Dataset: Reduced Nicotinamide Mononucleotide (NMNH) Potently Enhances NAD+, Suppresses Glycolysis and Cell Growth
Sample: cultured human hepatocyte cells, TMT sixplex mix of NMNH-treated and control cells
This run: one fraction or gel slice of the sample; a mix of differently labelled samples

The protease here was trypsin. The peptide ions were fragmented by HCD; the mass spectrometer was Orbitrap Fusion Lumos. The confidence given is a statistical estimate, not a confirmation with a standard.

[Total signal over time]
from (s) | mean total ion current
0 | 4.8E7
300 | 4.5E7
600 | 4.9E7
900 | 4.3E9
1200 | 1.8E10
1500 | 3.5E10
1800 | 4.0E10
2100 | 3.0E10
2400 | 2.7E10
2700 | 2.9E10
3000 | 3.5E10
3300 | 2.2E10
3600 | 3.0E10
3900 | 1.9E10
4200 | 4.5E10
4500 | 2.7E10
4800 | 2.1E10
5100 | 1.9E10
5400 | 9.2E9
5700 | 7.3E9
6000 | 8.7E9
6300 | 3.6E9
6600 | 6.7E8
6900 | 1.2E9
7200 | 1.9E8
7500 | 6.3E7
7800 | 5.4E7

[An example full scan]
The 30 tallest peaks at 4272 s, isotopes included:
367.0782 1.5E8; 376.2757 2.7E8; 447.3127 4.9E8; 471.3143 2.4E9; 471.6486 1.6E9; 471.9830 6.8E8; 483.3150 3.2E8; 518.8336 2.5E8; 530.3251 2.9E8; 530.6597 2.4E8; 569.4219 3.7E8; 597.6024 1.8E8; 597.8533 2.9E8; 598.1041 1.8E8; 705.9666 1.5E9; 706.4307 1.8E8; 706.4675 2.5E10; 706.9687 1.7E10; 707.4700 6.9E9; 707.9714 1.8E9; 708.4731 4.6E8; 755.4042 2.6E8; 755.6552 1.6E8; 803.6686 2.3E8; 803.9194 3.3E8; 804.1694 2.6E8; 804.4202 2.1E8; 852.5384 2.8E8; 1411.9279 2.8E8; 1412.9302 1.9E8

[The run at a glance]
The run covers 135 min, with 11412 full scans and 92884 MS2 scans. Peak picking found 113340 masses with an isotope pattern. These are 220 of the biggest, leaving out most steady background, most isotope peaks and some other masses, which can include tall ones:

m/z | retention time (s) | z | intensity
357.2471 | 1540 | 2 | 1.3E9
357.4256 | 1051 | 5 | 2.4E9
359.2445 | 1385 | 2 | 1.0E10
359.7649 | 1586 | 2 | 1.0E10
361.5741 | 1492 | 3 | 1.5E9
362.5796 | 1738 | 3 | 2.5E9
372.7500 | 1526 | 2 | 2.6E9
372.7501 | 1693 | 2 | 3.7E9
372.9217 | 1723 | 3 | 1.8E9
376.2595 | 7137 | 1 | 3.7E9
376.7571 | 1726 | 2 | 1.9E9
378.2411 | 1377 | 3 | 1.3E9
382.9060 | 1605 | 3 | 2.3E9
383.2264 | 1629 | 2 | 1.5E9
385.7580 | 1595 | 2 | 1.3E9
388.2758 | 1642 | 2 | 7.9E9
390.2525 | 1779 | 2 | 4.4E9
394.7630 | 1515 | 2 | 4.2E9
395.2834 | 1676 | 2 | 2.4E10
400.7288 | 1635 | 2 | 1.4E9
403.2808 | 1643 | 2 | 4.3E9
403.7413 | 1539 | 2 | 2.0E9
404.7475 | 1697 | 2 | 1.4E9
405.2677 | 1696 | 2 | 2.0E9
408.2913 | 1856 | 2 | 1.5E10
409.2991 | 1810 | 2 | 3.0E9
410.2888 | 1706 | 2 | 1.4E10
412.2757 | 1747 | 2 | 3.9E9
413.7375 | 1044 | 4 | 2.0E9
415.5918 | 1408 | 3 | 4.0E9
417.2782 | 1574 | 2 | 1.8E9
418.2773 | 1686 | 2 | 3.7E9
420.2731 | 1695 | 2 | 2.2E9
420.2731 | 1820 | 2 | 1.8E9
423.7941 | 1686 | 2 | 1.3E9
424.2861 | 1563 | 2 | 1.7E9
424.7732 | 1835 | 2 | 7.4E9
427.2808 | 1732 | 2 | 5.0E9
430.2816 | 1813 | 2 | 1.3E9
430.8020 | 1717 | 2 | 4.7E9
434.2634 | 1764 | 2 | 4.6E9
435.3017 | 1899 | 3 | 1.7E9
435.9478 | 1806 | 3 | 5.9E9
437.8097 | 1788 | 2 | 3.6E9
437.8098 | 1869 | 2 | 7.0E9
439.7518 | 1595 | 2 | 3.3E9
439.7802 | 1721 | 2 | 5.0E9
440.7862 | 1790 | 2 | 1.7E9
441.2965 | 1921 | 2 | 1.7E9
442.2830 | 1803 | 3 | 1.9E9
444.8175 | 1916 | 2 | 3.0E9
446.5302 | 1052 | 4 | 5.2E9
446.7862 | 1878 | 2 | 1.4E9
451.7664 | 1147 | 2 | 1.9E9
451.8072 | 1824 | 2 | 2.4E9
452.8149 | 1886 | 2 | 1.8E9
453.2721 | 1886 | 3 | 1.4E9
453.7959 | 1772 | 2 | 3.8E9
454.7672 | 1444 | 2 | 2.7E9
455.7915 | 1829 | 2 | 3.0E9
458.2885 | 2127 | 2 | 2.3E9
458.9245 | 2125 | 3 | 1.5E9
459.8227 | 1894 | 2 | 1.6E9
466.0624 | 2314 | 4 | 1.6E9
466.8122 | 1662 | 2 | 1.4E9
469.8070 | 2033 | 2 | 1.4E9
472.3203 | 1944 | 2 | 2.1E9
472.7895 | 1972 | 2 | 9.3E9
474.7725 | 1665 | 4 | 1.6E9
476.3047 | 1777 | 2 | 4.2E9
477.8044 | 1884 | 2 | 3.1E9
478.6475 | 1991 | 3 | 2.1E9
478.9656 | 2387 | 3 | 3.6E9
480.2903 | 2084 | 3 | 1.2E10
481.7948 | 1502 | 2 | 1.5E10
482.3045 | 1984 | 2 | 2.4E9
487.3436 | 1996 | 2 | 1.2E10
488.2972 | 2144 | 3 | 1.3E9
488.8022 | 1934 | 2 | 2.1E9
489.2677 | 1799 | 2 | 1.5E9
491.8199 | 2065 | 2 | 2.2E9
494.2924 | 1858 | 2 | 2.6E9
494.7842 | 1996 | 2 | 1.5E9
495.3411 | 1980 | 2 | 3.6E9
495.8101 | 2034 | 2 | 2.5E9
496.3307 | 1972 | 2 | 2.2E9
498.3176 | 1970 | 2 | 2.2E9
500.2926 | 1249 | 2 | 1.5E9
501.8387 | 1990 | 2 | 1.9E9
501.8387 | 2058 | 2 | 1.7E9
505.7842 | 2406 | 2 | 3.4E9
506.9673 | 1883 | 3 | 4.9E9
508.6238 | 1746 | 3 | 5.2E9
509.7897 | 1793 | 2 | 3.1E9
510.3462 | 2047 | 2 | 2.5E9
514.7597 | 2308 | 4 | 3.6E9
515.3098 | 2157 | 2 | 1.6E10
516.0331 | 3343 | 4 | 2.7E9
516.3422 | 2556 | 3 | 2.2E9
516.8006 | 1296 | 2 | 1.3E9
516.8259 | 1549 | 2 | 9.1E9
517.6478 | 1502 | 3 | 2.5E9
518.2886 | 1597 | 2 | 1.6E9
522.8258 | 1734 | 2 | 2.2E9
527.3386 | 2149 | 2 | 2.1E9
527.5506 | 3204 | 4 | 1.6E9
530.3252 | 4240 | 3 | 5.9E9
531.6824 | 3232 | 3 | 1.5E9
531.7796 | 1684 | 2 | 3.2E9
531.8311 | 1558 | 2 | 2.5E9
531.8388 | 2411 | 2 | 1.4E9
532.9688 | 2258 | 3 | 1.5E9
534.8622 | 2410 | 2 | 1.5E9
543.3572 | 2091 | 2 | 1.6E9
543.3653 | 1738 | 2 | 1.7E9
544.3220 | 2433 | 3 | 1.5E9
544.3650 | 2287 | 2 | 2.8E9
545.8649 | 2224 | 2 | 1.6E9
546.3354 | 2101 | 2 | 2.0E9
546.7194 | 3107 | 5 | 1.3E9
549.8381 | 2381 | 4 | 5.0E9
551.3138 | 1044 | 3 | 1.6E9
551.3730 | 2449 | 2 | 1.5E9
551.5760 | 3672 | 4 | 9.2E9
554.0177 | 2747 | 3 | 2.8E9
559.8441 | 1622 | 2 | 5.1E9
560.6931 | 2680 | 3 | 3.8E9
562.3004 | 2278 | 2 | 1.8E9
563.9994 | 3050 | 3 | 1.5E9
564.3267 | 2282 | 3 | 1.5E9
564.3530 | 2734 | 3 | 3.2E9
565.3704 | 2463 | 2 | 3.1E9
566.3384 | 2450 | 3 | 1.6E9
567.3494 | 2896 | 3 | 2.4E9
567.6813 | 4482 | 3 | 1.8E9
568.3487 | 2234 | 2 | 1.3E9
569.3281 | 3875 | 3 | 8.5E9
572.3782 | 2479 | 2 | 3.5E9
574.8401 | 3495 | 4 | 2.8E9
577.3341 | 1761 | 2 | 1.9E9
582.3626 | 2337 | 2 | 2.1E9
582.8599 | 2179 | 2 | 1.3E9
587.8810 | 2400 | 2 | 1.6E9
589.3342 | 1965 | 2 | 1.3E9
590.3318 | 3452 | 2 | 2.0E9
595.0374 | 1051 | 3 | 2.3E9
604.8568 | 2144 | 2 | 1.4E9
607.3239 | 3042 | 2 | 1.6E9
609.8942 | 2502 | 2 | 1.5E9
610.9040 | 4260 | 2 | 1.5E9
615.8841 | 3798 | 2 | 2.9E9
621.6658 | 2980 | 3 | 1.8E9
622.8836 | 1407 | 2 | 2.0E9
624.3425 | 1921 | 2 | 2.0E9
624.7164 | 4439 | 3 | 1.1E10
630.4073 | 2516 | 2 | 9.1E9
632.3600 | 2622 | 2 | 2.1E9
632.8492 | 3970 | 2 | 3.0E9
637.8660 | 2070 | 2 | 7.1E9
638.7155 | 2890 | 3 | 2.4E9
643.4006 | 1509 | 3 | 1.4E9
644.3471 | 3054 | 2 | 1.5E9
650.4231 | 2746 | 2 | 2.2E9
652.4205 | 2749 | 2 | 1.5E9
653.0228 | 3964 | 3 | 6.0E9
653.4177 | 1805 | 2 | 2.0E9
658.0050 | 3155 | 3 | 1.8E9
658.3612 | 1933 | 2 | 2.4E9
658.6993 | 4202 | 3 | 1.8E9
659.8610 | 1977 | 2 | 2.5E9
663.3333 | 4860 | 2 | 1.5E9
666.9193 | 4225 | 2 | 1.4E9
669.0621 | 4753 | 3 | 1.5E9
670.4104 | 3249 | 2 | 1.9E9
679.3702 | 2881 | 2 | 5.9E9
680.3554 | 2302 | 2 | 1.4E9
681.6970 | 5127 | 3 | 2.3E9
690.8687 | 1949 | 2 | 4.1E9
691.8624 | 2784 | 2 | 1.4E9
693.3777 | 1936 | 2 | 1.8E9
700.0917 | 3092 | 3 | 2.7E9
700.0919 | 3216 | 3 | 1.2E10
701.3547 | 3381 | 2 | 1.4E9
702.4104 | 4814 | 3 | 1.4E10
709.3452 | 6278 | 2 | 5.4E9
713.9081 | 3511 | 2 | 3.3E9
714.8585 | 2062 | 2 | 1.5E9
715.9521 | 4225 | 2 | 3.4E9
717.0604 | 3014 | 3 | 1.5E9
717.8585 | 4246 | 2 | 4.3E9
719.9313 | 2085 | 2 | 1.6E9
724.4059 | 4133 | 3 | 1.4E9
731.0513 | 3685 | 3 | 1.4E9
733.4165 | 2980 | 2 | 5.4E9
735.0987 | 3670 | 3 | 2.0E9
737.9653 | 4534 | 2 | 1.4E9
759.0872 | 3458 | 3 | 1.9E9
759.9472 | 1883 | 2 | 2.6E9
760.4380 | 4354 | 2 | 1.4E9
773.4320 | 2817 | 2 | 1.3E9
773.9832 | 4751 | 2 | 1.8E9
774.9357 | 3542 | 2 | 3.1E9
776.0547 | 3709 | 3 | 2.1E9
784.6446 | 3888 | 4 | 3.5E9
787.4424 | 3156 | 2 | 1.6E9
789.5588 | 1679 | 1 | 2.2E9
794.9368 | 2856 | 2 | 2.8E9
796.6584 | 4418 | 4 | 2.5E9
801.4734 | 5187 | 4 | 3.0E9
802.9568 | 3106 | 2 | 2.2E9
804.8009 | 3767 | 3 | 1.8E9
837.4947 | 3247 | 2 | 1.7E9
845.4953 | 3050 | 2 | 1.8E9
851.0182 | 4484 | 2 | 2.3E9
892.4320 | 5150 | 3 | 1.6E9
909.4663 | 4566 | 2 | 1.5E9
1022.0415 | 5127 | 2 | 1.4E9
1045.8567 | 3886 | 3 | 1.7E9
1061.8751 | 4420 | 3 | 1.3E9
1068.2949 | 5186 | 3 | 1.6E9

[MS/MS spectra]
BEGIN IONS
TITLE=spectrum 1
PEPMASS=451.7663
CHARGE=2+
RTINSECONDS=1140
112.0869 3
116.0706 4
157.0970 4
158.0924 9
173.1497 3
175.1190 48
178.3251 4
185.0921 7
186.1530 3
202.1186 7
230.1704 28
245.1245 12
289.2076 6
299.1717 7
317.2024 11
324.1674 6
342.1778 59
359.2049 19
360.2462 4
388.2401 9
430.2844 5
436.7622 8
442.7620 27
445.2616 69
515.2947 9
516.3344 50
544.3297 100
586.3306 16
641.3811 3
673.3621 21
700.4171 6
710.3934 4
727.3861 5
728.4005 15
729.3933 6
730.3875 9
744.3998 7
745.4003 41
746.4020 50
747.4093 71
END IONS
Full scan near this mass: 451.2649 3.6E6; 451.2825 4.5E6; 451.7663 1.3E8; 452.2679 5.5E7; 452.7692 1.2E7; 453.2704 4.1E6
Labelled peaks: y_1 = 175.1190 | y_3 = 359.2049 | y_5 = 515.2947 | y_6 = 586.3306 | b_1 = 317.2024 | b_2 = 388.2401 | b_3 = 445.2616 | b_4 = 544.3297 | b_5 = 641.3811 | y_1-NH3 = 158.0924 | y_2-NH3 = 245.1245 | y_3-NH3 = 342.1778 | a_1 = 289.2076 | a_2 = 360.2462 | a_4 = 516.3344 | parent-H2O 2+ = 442.7620 | int(GV) = 157.0970 | int(PS) = 185.0921 | Imm-R-NH3 = 112.0869 | intact tag = 230.1704
Candidates, best first:
#1 [+229.1629]-SAGVPSR	very strong, 99%
Source protein: Polypyrimidine tract-binding protein 1 (PTBP1, P26599)

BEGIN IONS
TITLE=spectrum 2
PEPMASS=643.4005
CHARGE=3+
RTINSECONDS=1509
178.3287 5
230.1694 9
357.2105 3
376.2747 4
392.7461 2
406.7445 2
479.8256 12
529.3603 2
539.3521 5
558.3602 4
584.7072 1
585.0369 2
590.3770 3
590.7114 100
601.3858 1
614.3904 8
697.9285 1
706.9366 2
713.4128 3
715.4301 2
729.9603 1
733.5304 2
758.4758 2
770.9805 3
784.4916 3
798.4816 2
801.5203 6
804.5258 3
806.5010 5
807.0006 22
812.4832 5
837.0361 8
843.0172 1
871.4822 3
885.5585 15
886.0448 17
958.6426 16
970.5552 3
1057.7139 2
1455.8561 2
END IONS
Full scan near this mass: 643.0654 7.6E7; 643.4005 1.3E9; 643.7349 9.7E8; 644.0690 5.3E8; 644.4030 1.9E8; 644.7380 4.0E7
Labelled peaks: y_1 = 376.2747 | y_2 = 733.5304 | y_4 = 958.6426 | y_4 2+ = 479.8256 | y_5 = 1057.7139 | y_5 2+ = 529.3603 | y_10 2+ = 837.0361 | y_10 3+ = 558.3602 | y_11 2+ = 885.5585 | y_11 3+ = 590.7114 | y_12 3+ = 614.3904 | b_8 = 871.4822 | b_9 = 970.5552 | int(GSK[+229.1629]V) = 601.3858 | int(PGGGSK[+229.1629]) = 713.4128 | intact tag = 230.1694
Candidates, best first:
#1 SAPGGGSK[+229.1629]VPQK[+229.1629]K[+229.1629]	very strong, 99%
Source protein: Nucleophosmin (NPM1, P06748)

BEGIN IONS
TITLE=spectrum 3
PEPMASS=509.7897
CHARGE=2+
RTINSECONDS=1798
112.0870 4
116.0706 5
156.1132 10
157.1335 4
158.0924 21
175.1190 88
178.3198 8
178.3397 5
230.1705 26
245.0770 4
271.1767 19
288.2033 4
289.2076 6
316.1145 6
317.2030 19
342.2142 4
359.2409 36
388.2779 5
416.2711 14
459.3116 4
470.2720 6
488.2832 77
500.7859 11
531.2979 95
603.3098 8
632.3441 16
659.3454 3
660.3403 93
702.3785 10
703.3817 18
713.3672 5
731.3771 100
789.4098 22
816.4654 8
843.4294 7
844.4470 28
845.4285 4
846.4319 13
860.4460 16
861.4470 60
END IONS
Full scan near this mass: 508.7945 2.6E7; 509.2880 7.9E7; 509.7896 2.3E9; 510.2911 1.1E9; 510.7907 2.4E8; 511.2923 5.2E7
Labelled peaks: y_1 = 175.1190 | y_2 = 288.2033 | y_3 = 359.2409 | y_4 = 488.2832 | y_5 = 603.3098 | y_6 = 702.3785 | b_1 = 317.2030 | b_2 = 416.2711 | b_3 = 531.2979 | b_4 = 660.3403 | b_5 = 731.3771 | y_1-NH3 = 158.0924 | y_2-NH3 = 271.1767 | y_3-NH3 = 342.2142 | y_4-H2O = 470.2720 | b_5-H2O = 713.3672 | a_1 = 289.2076 | a_2 = 388.2779 | a_4 = 632.3441 | a_5 = 703.3817 | parent-H2O 2+ = 500.7859 | int(DE) = 245.0770 | int(DEA) = 316.1145 | Imm-R-NH3 = 112.0870 | intact tag = 230.1705
Candidates, best first:
#1 [+229.1629]-SVDEALR	very strong, 99%
Source protein: Peroxiredoxin-2 (PRDX2, P32119) (or a close relative)

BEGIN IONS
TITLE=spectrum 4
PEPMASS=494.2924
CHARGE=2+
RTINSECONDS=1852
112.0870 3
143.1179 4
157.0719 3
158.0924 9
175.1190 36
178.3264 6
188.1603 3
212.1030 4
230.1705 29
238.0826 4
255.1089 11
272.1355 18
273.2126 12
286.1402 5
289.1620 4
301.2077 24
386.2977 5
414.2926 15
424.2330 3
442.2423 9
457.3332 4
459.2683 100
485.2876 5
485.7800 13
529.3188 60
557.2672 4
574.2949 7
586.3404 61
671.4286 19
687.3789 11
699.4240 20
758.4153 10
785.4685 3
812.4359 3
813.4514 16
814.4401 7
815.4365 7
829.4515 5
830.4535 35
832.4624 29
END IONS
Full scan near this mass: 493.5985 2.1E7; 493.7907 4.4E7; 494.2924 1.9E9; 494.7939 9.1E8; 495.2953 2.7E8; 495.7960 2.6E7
Labelled peaks: y_1 = 175.1190 | y_2 = 289.1620 | y_4 = 459.2683 | y_5 = 574.2949 | y_6 = 687.3789 | b_1 = 301.2077 | b_2 = 414.2926 | b_3 = 529.3188 | b_4 = 586.3404 | b_5 = 699.4240 | y_1-NH3 = 158.0924 | y_2-NH3 = 272.1355 | y_4-NH3 = 442.2423 | y_5-NH3 = 557.2672 | a_1 = 273.2126 | a_2 = 386.2977 | a_5 = 671.4286 | parent-H2O 2+ = 485.2876 | parent-NH3 2+ = 485.7800 | int(IDG) = 286.1402 | Imm-R-NH3 = 112.0870 | intact tag = 230.1705
Candidates, best first:
#1 [+229.1629]-AIDGLNR	very strong, 99%
Source protein: Aldo-keto reductase family 1 member C2 (AKR1C2, P52895) (or a close relative)

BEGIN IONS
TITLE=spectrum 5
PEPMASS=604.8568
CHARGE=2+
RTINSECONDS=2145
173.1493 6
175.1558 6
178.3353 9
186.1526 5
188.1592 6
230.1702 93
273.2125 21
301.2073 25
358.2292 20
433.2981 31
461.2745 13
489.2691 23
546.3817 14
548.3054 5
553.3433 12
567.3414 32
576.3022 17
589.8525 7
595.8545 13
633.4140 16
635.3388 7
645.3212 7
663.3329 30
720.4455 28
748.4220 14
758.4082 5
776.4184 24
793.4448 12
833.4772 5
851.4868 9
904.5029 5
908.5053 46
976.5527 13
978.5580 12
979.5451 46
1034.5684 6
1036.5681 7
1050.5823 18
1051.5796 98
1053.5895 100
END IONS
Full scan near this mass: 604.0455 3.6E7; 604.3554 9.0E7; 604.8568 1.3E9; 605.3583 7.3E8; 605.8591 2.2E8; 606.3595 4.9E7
Labelled peaks: y_2 = 433.2981 | y_3 = 546.3817 | y_4 = 633.4140 | y_5 = 720.4455 | y_6 = 851.4868 | y_7 = 908.5053 | b_1 = 301.2073 | b_2 = 358.2292 | b_3 = 489.2691 | b_4 = 576.3022 | b_5 = 663.3329 | b_6 = 776.4184 | b_7 2+ = 567.3414 | y_6-H2O = 833.4772 | b_5-H2O = 645.3212 | b_6-H2O = 758.4082 | a_1 = 273.2125 | a_3 = 461.2745 | a_4 = 548.3054 | a_5 = 635.3388 | a_6 = 748.4220 | parent-H2O 2+ = 595.8545 | intact tag = 230.1702
Candidates, best first:
#1 [+229.1629]-AGMSSLK[+229.1629]G	very strong, 99%
Source protein: T-complex protein 1 subunit zeta (CCT6A, P40227)

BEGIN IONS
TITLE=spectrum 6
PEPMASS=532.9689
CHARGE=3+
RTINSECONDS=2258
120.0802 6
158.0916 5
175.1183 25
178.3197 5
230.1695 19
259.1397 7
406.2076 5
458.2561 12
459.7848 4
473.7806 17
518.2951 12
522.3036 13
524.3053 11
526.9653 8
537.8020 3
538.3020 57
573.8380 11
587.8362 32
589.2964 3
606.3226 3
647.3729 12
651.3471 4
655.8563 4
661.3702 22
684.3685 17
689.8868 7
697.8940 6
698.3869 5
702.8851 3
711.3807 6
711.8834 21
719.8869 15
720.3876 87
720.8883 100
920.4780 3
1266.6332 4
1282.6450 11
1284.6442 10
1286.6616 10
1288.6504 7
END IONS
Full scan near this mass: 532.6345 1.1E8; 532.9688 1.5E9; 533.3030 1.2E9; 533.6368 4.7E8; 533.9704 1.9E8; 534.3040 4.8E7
Labelled peaks: y_1 = 175.1183 | y_4 = 522.3036 | y_5 = 651.3471 | y_9 2+ = 655.8563 | b_3 = 458.2561 | b_4 = 589.2964 | b_5 2+ = 473.7806 | b_6 2+ = 538.3020 | b_7 2+ = 587.8362 | b_8 2+ = 661.3702 | y_1-NH3 = 158.0916 | y_2-NH3 = 259.1397 | y_3-NH3 = 406.2076 | b_9-H2O 2+ = 702.8851 | parent-H2O 3+ = 526.9653 | Imm-F = 120.0802 | intact tag = 230.1695
Candidates, best first:
#1 [+229.1629]-GGNMK[+229.1629]EVFTR	very strong, 99%
Source protein: Creatine kinase B-type (CKB, P12277)

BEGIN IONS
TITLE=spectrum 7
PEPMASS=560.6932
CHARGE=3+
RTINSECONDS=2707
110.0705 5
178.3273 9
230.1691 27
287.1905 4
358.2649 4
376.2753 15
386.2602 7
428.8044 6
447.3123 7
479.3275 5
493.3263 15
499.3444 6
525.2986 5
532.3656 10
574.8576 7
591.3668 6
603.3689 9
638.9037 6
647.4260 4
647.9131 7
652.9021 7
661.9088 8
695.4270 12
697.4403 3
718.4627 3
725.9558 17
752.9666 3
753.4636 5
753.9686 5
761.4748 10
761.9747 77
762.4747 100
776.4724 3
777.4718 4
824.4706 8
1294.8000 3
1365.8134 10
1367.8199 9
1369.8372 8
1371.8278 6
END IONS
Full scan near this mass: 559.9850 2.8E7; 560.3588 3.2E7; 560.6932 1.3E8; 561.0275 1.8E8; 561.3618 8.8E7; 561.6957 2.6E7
Labelled peaks: y_1 = 376.2753 | y_3 = 532.3656 | y_4 = 695.4270 | y_5 = 824.4706 | y_6 2+ = 591.3668 | y_7 2+ = 647.9131 | y_8 2+ = 697.4403 | b_1 = 287.1905 | b_2 = 386.2602 | b_3 = 499.3444 | b_4 2+ = 428.8044 | b_5 2+ = 493.3263 | b_6 2+ = 574.8576 | b_7 2+ = 603.3689 | b_8 2+ = 652.9021 | y_7-H2O 2+ = 638.9037 | a_2 = 358.2649 | intact tag = 230.1691
Candidates, best first:
#1 [+229.1629]-GVLK[+229.1629]EYGVK[+229.1629]	very strong, 99%
Source protein: Carbamoyl-phosphate synthase [ammonia], mitochondrial (CPS1, P31327)

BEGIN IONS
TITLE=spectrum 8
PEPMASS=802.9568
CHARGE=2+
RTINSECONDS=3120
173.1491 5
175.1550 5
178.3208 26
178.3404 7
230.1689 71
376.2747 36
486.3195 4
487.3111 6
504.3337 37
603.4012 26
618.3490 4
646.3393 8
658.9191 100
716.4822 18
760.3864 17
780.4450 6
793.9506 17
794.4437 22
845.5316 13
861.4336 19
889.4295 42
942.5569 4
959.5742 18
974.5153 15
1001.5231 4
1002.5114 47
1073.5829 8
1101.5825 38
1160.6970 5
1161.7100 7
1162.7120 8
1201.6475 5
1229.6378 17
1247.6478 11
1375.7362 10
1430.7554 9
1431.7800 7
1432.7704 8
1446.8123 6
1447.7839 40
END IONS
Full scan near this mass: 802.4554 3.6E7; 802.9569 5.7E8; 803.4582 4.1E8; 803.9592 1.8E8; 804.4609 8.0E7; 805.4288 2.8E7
Labelled peaks: y_1 = 376.2747 | y_2 = 504.3337 | y_3 = 603.4012 | y_4 = 716.4822 | y_5 = 845.5316 | y_6 = 959.5742 | y_7 2+ = 658.9191 | b_3 = 646.3393 | b_4 = 760.3864 | b_5 = 889.4295 | b_6 = 1002.5114 | b_7 = 1101.5825 | b_8 = 1229.6378 | y_2-H2O = 486.3195 | y_2-NH3 = 487.3111 | a_3 = 618.3490 | a_5 = 861.4336 | a_6 = 974.5153 | a_7 = 1073.5829 | a_8 = 1201.6475 | parent-H2O 2+ = 793.9506 | parent-NH3 2+ = 794.4437 | intact tag = 230.1689
Candidates, best first:
#1 [+42.0106]-MDK[+229.1629]NELVQK[+229.1629]	very strong, 99%
Source protein: 14-3-3 protein zeta/delta (YWHAZ, P63104)

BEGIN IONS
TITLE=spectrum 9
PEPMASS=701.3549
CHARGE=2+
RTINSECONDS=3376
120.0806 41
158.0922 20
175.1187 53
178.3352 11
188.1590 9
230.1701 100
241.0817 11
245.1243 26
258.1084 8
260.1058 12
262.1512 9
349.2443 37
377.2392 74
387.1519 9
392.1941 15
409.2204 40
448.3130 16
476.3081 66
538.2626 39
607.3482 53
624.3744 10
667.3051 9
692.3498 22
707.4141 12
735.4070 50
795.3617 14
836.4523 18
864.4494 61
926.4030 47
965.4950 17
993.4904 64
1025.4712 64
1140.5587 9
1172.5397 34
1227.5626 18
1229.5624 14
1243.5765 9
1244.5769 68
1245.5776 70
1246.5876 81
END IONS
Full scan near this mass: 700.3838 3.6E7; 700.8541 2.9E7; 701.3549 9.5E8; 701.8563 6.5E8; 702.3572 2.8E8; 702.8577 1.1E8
Labelled peaks: y_1 = 175.1187 | y_2 = 262.1512 | y_3 = 409.2204 | y_4 = 538.2626 | y_5 = 667.3051 | y_6 = 795.3617 | y_7 = 926.4030 | y_8 = 1025.4712 | b_1 = 377.2392 | b_2 = 476.3081 | b_3 = 607.3482 | b_4 = 735.4070 | b_5 = 864.4494 | b_6 = 993.4904 | b_7 = 1140.5587 | y_1-NH3 = 158.0922 | y_2-NH3 = 245.1243 | y_3-NH3 = 392.1941 | a_1 = 349.2443 | a_2 = 448.3130 | a_4 = 707.4141 | a_5 = 836.4523 | a_6 = 965.4950 | parent-H2O 2+ = 692.3498 | int(QE) = 258.1084 | int(MQ) = 260.1058 | int(QEE) = 387.1519 | Imm-F = 120.0806 | intact tag = 230.1701
Candidates, best first:
#1 [+229.1629]-FVMQEEFSR	very strong, 99%
Source protein: Protein disulfide-isomerase A3 (PDIA3, P30101)

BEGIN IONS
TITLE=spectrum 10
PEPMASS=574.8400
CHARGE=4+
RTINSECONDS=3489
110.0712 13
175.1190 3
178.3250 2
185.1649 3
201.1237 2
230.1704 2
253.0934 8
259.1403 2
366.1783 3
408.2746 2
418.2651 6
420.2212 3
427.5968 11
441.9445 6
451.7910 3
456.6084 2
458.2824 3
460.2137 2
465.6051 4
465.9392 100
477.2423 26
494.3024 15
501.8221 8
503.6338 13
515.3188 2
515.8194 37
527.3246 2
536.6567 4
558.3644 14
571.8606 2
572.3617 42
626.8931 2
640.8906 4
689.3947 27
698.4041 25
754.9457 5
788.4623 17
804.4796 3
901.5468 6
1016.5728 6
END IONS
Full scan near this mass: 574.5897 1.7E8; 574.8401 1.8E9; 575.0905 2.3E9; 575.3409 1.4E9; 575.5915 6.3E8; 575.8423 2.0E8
Labelled peaks: y_1 = 175.1190 | y_4 = 420.2212 | y_5 = 477.2423 | y_7 = 689.3947 | y_8 = 788.4623 | y_9 = 901.5468 | y_10 = 1016.5728 | b_2 = 458.2824 | b_3 2+ = 408.2746 | b_4 2+ = 451.7910 | b_5 2+ = 515.8194 | b_6 2+ = 572.3617 | b_7 2+ = 640.8906 | b_7 3+ = 427.5968 | b_8 2+ = 698.4041 | b_8 3+ = 465.9392 | b_9 2+ = 754.9457 | b_9 3+ = 503.6338 | b_10 2+ = 804.4796 | b_10 3+ = 536.6567 | y_2-NH3 = 259.1403 | y_5-NH3 = 460.2137 | int(HD) = 253.0934 | int(IHD) = 366.1783 | Imm-H = 110.0712 | intact tag = 230.1704
Candidates, best first:
#1 [+229.1629]-LDK[+229.1629]SQIHDIVLVGGSTR	very strong, 99%
Source protein: Heat shock cognate 71 kDa protein (HSPA8, P11142)

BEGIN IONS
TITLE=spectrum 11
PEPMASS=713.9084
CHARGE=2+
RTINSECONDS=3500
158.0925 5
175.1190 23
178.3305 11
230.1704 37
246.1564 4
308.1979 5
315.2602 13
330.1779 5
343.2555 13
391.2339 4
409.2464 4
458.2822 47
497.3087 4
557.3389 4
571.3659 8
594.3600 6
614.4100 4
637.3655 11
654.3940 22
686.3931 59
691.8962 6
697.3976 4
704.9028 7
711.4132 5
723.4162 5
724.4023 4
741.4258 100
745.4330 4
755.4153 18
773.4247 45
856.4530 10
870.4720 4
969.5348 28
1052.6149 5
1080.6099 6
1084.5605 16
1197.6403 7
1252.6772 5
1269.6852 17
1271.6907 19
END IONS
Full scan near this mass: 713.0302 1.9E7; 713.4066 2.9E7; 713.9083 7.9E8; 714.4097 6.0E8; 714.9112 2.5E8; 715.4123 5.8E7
Labelled peaks: y_1 = 175.1190 | y_2 = 246.1564 | y_5 = 557.3389 | y_6 = 654.3940 | y_7 = 741.4258 | y_8 = 856.4530 | y_9 = 969.5348 | y_10 = 1084.5605 | b_1 = 343.2555 | b_2 = 458.2822 | b_3 = 571.3659 | b_4 = 686.3931 | b_5 = 773.4247 | b_6 = 870.4720 | b_8 = 1080.6099 | y_1-NH3 = 158.0925 | y_3-NH3 = 330.1779 | y_6-NH3 = 637.3655 | y_7-H2O = 723.4162 | y_7-NH3 = 724.4023 | b_5-H2O = 755.4153 | a_1 = 315.2602 | a_5 = 745.4330 | a_8 = 1052.6149 | parent-H2O 2+ = 704.9028 | int(PPI) = 308.1979 | int(PPIT) = 409.2464 | intact tag = 230.1704
Candidates, best first:
#1 [+229.1629]-LDIDSPPITAR	very strong, 99%
Source protein: Pyruvate kinase PKM (PKM, P14618)

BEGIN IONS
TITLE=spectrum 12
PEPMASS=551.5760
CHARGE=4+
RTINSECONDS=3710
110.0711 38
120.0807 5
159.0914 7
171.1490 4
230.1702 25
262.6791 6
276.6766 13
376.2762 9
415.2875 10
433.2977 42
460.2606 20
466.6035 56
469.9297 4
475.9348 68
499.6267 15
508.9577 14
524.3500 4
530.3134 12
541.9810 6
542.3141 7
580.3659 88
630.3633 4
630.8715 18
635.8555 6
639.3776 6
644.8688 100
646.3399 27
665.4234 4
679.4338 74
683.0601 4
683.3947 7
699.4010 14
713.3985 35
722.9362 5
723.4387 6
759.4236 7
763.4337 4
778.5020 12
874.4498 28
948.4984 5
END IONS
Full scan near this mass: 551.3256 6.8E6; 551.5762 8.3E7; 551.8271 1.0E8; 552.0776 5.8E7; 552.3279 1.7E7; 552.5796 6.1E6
Labelled peaks: y_1 = 376.2762 | y_2 = 433.2977 | y_3 = 580.3659 | y_4 = 679.4338 | y_5 = 778.5020 | y_8 2+ = 665.4234 | y_9 2+ = 722.9362 | b_2 = 460.2606 | b_3 = 646.3399 | b_4 = 759.4236 | b_5 = 874.4498 | b_7 2+ = 644.8688 | b_8 2+ = 713.3985 | b_8 3+ = 475.9348 | b_9 3+ = 508.9577 | b_10 3+ = 541.9810 | y_2-H2O = 415.2875 | int(DGK[+229.1629]) = 530.3134 | Imm-H = 110.0711 | Imm-F = 120.0807 | Imm-W = 159.0914 | intact tag = 230.1702 | b_10 3+ 13C = 542.3141 | y_9 2+ 13C = 723.4387
Candidates, best first:
#1 [+229.1629]-TEWLDGK[+229.1629]HVVFGK[+229.1629]	very strong, 99%
Source protein: Peptidyl-prolyl cis-trans isomerase A (PPIA, P62937)

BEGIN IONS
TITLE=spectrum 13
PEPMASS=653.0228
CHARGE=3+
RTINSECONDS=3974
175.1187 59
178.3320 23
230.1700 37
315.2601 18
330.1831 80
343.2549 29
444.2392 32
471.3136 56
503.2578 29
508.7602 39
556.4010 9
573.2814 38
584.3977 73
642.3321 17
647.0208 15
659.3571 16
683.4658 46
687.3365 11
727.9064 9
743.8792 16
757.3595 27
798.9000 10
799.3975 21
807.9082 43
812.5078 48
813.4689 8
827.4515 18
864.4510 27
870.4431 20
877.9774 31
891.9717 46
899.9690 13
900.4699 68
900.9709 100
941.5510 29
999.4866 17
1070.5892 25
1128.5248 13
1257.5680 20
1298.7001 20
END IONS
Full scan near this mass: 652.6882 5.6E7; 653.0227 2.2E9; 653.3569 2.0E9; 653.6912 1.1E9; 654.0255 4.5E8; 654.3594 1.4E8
Labelled peaks: y_1 = 175.1187 | y_4 = 503.2578 | y_5 = 659.3571 | y_5 2+ = 330.1831 | y_7 2+ = 444.2392 | y_8 2+ = 508.7602 | y_9 2+ = 573.2814 | y_11 2+ = 687.3365 | y_12 2+ = 743.8792 | y_13 2+ = 807.9082 | b_1 = 343.2549 | b_2 = 471.3136 | b_3 = 584.3977 | b_4 = 683.4658 | b_5 = 812.5078 | b_6 = 941.5510 | b_7 = 1070.5892 | b_9 = 1298.7001 | b_10 2+ = 727.9064 | b_12 2+ = 827.4515 | b_13 2+ = 891.9717 | y_5-NH3 = 642.3321 | y_6-NH3 = 757.3595 | y_7-NH3 = 870.4431 | y_8-NH3 = 999.4866 | y_9-NH3 = 1128.5248 | y_10-NH3 = 1257.5680 | y_13-H2O 2+ = 798.9000 | y_13-NH3 2+ = 799.3975 | a_1 = 315.2601 | a_3 = 556.4010 | parent-H2O 3+ = 647.0208 | intact tag = 230.1700
Candidates, best first:
#1 [+229.1629]-IQLVEEELDRAQER	very strong, 99%
Source protein: Tropomyosin alpha-4 chain (TPM4, P67936) (or a close relative)

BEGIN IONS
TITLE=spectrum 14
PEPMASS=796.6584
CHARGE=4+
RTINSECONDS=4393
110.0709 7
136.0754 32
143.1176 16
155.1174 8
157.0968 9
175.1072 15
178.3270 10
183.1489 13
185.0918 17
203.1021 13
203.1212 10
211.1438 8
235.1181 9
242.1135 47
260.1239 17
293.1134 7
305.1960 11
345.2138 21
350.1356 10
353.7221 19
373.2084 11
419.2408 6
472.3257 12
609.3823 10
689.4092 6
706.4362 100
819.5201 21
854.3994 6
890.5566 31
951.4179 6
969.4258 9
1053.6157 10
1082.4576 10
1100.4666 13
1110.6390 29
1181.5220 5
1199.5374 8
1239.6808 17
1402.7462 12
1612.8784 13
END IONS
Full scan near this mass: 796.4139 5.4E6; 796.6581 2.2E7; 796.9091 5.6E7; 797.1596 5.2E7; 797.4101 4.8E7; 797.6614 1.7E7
Labelled peaks: y_4 = 472.3257 | y_5 = 609.3823 | y_5 2+ = 305.1960 | y_6 = 706.4362 | y_6 2+ = 353.7221 | y_7 = 819.5201 | y_8 = 890.5566 | y_9 = 1053.6157 | y_10 = 1110.6390 | y_11 = 1239.6808 | y_12 = 1402.7462 | y_14 = 1612.8784 | b_2 = 203.1021 | b_3 = 260.1239 | b_4 = 373.2084 | y_6-NH3 = 689.4092 | b_2-H2O = 185.0918 | b_3-H2O = 242.1135 | a_2 = 175.1072 | a_4 = 345.2138 | int(GV) = 157.0968 | int(PI-CO) = 183.1489 | int(PI) = 211.1438 | int(PH) = 235.1181 | int(YE) = 293.1134 | int(YEG) = 350.1356 | int(ALPH) = 419.2408 | Imm-H = 110.0709 | Imm-Y = 136.0754
Candidates, best first:
#1 TTGIVMDSGDGVTHTVPIYEGYALPHAILR	strong, 90%
Source protein: Actin, cytoplasmic 2 (ACTG1, P63261) (or a close relative)

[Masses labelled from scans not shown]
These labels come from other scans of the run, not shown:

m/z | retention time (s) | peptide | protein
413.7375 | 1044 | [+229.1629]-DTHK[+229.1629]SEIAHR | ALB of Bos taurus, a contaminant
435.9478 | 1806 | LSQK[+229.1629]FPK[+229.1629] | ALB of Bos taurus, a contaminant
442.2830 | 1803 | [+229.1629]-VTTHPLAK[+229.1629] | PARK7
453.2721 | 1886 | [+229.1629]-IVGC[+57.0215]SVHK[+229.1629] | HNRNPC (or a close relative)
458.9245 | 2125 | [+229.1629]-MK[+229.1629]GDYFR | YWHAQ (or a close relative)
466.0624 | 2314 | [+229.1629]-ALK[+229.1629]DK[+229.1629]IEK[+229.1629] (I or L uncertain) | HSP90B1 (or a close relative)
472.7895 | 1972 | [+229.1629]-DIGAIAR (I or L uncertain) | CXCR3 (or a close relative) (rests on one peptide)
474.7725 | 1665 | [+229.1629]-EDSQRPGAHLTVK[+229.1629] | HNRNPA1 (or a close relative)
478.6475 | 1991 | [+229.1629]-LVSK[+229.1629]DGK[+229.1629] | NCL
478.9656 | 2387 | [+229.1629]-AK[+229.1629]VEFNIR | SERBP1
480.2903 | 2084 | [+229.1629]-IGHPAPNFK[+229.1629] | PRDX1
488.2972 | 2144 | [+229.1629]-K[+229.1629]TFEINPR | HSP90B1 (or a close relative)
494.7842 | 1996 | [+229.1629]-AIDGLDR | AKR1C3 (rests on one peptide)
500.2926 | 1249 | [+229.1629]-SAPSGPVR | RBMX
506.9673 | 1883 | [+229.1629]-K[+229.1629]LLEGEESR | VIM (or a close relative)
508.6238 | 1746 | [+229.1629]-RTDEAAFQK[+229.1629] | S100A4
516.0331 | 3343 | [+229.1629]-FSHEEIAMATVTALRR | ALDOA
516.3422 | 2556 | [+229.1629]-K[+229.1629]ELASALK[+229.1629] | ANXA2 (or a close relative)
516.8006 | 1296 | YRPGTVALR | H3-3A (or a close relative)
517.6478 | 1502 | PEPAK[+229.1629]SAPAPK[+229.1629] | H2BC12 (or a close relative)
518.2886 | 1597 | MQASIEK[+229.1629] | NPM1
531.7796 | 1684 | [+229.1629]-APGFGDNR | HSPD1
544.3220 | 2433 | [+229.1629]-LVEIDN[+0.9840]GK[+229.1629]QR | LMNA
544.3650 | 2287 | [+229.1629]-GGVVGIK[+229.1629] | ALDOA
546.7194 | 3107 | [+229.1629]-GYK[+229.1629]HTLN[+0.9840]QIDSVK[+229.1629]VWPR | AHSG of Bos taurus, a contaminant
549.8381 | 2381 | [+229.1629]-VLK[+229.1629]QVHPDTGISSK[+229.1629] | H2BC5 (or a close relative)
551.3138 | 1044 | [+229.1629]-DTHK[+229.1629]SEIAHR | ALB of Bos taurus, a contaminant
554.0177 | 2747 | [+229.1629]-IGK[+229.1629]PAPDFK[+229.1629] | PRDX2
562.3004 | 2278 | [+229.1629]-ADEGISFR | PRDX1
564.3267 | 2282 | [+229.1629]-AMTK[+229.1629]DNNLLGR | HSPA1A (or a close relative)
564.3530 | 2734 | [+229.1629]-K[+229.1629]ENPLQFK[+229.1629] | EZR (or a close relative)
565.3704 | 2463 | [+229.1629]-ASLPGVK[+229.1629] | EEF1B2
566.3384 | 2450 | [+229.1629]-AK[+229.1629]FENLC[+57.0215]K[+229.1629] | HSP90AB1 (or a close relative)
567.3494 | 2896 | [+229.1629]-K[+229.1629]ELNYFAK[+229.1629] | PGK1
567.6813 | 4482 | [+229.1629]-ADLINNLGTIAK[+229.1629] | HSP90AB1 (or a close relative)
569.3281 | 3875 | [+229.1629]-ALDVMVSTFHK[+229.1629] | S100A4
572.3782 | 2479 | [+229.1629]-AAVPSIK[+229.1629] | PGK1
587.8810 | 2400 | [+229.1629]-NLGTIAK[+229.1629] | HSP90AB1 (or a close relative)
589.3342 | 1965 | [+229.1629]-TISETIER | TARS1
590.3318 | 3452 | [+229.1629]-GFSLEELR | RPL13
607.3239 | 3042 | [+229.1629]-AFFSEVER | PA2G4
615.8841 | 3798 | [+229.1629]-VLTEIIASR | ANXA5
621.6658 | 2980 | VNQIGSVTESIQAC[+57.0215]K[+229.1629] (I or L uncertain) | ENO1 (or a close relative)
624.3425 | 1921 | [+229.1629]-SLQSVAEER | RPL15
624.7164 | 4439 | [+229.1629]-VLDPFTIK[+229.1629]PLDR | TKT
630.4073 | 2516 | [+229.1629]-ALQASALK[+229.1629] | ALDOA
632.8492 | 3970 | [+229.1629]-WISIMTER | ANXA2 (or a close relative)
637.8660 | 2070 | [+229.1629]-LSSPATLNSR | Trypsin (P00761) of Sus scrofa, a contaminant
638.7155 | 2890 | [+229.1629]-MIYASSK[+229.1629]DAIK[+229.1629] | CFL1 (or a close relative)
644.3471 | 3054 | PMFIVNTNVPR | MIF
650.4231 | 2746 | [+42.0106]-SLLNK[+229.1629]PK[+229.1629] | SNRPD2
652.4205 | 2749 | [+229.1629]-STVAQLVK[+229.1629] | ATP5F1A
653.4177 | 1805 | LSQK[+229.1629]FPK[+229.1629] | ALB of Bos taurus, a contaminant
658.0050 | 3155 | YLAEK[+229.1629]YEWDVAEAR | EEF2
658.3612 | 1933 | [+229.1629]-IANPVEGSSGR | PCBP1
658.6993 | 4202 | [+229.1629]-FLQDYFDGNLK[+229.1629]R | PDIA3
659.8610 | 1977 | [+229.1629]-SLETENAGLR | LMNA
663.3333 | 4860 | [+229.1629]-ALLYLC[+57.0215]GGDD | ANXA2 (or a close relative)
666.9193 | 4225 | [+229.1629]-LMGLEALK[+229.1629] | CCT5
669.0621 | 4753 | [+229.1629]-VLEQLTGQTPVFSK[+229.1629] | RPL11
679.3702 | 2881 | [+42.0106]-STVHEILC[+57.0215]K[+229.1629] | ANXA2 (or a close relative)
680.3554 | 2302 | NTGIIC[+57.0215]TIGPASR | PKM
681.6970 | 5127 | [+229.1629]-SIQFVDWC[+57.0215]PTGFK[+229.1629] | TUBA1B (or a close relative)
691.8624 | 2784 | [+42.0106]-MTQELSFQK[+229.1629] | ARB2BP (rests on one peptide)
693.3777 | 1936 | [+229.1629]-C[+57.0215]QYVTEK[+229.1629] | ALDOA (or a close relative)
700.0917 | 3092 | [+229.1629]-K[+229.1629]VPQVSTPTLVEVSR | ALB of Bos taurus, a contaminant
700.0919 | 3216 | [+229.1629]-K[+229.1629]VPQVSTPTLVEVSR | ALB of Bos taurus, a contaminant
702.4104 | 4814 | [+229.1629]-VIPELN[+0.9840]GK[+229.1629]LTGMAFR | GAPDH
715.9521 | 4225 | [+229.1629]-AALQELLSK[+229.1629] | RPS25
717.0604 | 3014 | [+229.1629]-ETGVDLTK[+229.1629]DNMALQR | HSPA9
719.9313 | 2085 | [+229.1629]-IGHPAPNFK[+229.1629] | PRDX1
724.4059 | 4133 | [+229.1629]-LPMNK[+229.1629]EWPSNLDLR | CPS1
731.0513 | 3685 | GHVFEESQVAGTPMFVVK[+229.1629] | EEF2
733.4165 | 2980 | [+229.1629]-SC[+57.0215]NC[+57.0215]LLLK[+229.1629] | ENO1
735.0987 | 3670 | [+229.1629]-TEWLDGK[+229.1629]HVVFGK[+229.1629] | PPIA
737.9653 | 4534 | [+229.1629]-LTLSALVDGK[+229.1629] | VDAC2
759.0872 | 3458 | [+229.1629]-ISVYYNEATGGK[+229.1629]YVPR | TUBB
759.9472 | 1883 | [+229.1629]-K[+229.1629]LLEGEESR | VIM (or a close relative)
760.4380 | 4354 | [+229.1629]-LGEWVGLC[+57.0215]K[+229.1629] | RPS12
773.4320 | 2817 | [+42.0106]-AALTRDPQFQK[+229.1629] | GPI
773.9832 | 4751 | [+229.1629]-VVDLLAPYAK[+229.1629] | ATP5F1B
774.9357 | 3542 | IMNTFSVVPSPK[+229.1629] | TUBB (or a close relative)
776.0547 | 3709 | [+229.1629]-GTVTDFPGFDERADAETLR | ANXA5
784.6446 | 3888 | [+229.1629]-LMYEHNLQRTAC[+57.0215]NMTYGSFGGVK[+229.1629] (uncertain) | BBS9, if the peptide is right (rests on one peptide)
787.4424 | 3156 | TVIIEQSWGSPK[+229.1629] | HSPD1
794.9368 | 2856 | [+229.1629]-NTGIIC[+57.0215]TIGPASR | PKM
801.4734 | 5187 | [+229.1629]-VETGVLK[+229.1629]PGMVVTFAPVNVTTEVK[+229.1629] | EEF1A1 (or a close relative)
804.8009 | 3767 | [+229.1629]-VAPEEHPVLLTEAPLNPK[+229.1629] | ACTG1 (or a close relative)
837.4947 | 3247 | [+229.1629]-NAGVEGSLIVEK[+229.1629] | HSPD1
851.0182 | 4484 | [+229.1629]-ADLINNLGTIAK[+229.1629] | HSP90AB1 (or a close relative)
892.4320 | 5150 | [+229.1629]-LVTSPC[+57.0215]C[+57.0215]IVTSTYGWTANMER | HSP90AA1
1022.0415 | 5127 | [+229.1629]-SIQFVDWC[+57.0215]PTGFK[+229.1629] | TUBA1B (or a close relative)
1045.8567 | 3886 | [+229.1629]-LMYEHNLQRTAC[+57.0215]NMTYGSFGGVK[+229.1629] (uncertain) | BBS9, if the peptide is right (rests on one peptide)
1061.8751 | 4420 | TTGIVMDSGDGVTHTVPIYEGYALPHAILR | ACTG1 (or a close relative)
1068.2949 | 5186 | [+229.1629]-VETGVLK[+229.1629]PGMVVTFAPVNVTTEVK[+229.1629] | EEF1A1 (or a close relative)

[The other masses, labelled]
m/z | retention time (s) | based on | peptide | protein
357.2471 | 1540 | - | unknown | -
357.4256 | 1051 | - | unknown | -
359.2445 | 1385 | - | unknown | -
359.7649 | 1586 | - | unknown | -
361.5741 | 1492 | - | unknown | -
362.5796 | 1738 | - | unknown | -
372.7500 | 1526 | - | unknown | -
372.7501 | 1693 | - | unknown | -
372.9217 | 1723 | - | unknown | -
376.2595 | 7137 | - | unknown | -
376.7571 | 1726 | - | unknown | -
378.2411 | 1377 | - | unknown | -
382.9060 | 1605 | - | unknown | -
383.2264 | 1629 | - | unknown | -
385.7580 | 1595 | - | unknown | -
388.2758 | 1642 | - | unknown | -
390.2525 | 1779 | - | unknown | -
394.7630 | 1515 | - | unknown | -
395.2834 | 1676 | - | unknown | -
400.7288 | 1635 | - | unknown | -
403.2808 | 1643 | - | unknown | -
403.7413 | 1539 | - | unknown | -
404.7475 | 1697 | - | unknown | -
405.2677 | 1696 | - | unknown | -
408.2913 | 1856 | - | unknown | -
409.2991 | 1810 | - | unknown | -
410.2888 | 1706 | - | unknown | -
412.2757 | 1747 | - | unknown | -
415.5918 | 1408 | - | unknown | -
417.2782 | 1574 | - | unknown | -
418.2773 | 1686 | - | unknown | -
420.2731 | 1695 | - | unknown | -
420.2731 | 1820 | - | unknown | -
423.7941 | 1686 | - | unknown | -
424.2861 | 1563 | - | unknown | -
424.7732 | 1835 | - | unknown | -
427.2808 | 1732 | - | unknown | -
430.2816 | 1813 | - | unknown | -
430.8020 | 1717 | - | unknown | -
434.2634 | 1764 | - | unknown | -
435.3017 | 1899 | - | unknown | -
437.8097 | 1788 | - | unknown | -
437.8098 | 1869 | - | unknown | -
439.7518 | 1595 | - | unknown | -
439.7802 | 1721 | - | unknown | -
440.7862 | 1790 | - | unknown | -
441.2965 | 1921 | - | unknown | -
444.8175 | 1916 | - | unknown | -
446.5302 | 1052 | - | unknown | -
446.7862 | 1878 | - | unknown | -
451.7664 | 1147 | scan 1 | [+229.1629]-SAGVPSR | PTBP1
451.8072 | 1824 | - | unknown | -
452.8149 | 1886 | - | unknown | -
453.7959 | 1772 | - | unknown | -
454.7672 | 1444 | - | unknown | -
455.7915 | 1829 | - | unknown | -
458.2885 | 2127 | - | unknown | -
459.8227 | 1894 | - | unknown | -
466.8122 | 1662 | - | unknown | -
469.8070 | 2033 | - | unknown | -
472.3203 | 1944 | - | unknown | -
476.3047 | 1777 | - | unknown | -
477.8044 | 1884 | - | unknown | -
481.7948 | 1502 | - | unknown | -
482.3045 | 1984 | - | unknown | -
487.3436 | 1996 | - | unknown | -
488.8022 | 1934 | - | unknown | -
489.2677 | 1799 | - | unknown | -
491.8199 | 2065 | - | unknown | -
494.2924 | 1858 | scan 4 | [+229.1629]-AIDGLNR | AKR1C2 (or a close relative)
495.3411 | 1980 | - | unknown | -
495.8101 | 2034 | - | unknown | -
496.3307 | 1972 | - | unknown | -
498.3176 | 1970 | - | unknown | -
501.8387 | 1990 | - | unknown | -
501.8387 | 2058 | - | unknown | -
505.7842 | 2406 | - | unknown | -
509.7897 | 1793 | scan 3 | [+229.1629]-SVDEALR | PRDX2 (or a close relative)
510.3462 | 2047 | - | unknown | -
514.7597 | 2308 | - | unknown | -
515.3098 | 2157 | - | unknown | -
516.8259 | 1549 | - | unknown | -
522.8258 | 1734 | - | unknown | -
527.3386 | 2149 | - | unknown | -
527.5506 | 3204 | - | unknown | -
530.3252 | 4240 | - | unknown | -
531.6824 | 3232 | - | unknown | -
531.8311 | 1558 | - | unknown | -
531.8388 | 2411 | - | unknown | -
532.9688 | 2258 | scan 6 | [+229.1629]-GGNMK[+229.1629]EVFTR | CKB
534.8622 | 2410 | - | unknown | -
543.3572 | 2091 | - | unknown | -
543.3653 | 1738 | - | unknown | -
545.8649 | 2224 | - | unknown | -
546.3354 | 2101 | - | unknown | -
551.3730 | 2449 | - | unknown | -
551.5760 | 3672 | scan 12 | [+229.1629]-TEWLDGK[+229.1629]HVVFGK[+229.1629] | PPIA
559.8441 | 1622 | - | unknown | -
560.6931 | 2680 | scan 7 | [+229.1629]-GVLK[+229.1629]EYGVK[+229.1629] | CPS1
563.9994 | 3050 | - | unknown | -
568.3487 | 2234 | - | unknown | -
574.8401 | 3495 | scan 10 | [+229.1629]-LDK[+229.1629]SQIHDIVLVGGSTR | HSPA8
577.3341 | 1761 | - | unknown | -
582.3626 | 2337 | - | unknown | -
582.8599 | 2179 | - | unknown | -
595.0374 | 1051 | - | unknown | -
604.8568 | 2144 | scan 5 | [+229.1629]-AGMSSLK[+229.1629]G | CCT6A
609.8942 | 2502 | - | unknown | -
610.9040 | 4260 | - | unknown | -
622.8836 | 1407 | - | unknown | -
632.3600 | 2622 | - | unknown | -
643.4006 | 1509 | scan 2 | SAPGGGSK[+229.1629]VPQK[+229.1629]K[+229.1629] | NPM1
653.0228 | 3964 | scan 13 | [+229.1629]-IQLVEEELDRAQER | TPM4 (or a close relative)
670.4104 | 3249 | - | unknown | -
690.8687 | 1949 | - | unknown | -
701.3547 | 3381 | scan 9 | [+229.1629]-FVMQEEFSR | PDIA3
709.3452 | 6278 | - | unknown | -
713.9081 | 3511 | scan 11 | [+229.1629]-LDIDSPPITAR | PKM
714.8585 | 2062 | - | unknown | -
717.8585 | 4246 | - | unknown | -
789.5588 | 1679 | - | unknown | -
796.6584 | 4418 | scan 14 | TTGIVMDSGDGVTHTVPIYEGYALPHAILR | ACTG1 (or a close relative)
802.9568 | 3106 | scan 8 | [+42.0106]-MDK[+229.1629]NELVQK[+229.1629] | YWHAZ
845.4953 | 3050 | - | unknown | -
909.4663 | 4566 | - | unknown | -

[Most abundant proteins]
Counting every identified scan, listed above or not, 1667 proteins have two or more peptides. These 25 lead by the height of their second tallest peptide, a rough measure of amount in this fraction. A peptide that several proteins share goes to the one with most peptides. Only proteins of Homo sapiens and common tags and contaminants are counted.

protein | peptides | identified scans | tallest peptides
Albumin (ALB, P02769, Bos taurus), a common contaminant | 34 | 194 | 1.9E10 1.2E10 5.9E9
Peptidyl-prolyl cis-trans isomerase A (PPIA, P62937) | 17 | 248 | 1.3E10 9.2E9 9.9E8
Alpha-enolase (ENO1, P06733) | 32 | 208 | 1.2E10 5.4E9 3.0E9
Protein S100-A4 (S100A4, P26447) | 7 | 61 | 8.5E9 5.2E9 5.2E8
Histone H2B type 1-D (H2BC5, P58876) | 12 | 123 | 2.5E10 5.0E9 6.1E8
Vimentin (VIM, P08670) | 16 | 64 | 4.9E9 3.3E9 7.6E7
60 kDa heat shock protein, mitochondrial (HSPD1, P10809) | 27 | 336 | 4.0E9 3.2E9 1.7E9
Annexin A2 (ANXA2, P07355) | 22 | 366 | 5.9E9 3.0E9 2.2E9
Heat shock cognate 71 kDa protein (HSPA8, P11142) | 20 | 143 | 3.4E9 2.8E9 2.1E9
Pyruvate kinase PKM (PKM, P14618) | 21 | 139 | 3.3E9 2.8E9 4.7E8
Fructose-bisphosphate aldolase A (ALDOA, P04075) | 21 | 129 | 9.1E9 2.8E9 2.7E9
Peroxiredoxin-2 (PRDX2, P32119) | 14 | 55 | 3.1E9 2.8E9 9.8E8
Actin, cytoplasmic 2 (ACTG1, P63261) | 33 | 255 | 1.3E10 2.5E9 1.8E9
Phosphoglycerate kinase 1 (PGK1, P00558) | 18 | 72 | 3.5E9 2.4E9 4.6E8
Heat shock protein HSP 90-beta (HSP90AB1, P08238) | 28 | 441 | 2.3E9 2.2E9 1.6E9
Annexin A5 (ANXA5, P08758) | 6 | 38 | 2.9E9 2.1E9 2.4E8
Tubulin beta chain (TUBB, P07437) | 27 | 144 | 3.1E9 1.9E9 8.6E8
Peroxiredoxin-1 (PRDX1, Q06830) | 10 | 70 | 1.2E10 1.8E9 6.0E8
Prelamin-A/C (LMNA, P02545) | 18 | 101 | 2.5E9 1.5E9 8.4E8
Carbamoyl-phosphate synthase [ammonia], mitochondrial (CPS1, P31327) | 30 | 150 | 3.8E9 1.4E9 1.0E9
Elongation factor 2 (EEF2, P13639) | 26 | 124 | 1.8E9 1.4E9 5.9E8
Nucleophosmin (NPM1, P06748) | 14 | 98 | 1.6E9 1.4E9 1.2E9
Stress-70 protein, mitochondrial (HSPA9, P38646) | 12 | 68 | 1.5E9 1.4E9 7.2E8
Protein disulfide-isomerase A3 (PDIA3, P30101) | 10 | 60 | 1.8E9 1.4E9 9.4E8
Nucleolin (NCL, P19338) | 19 | 59 | 2.1E9 1.3E9 5.1E8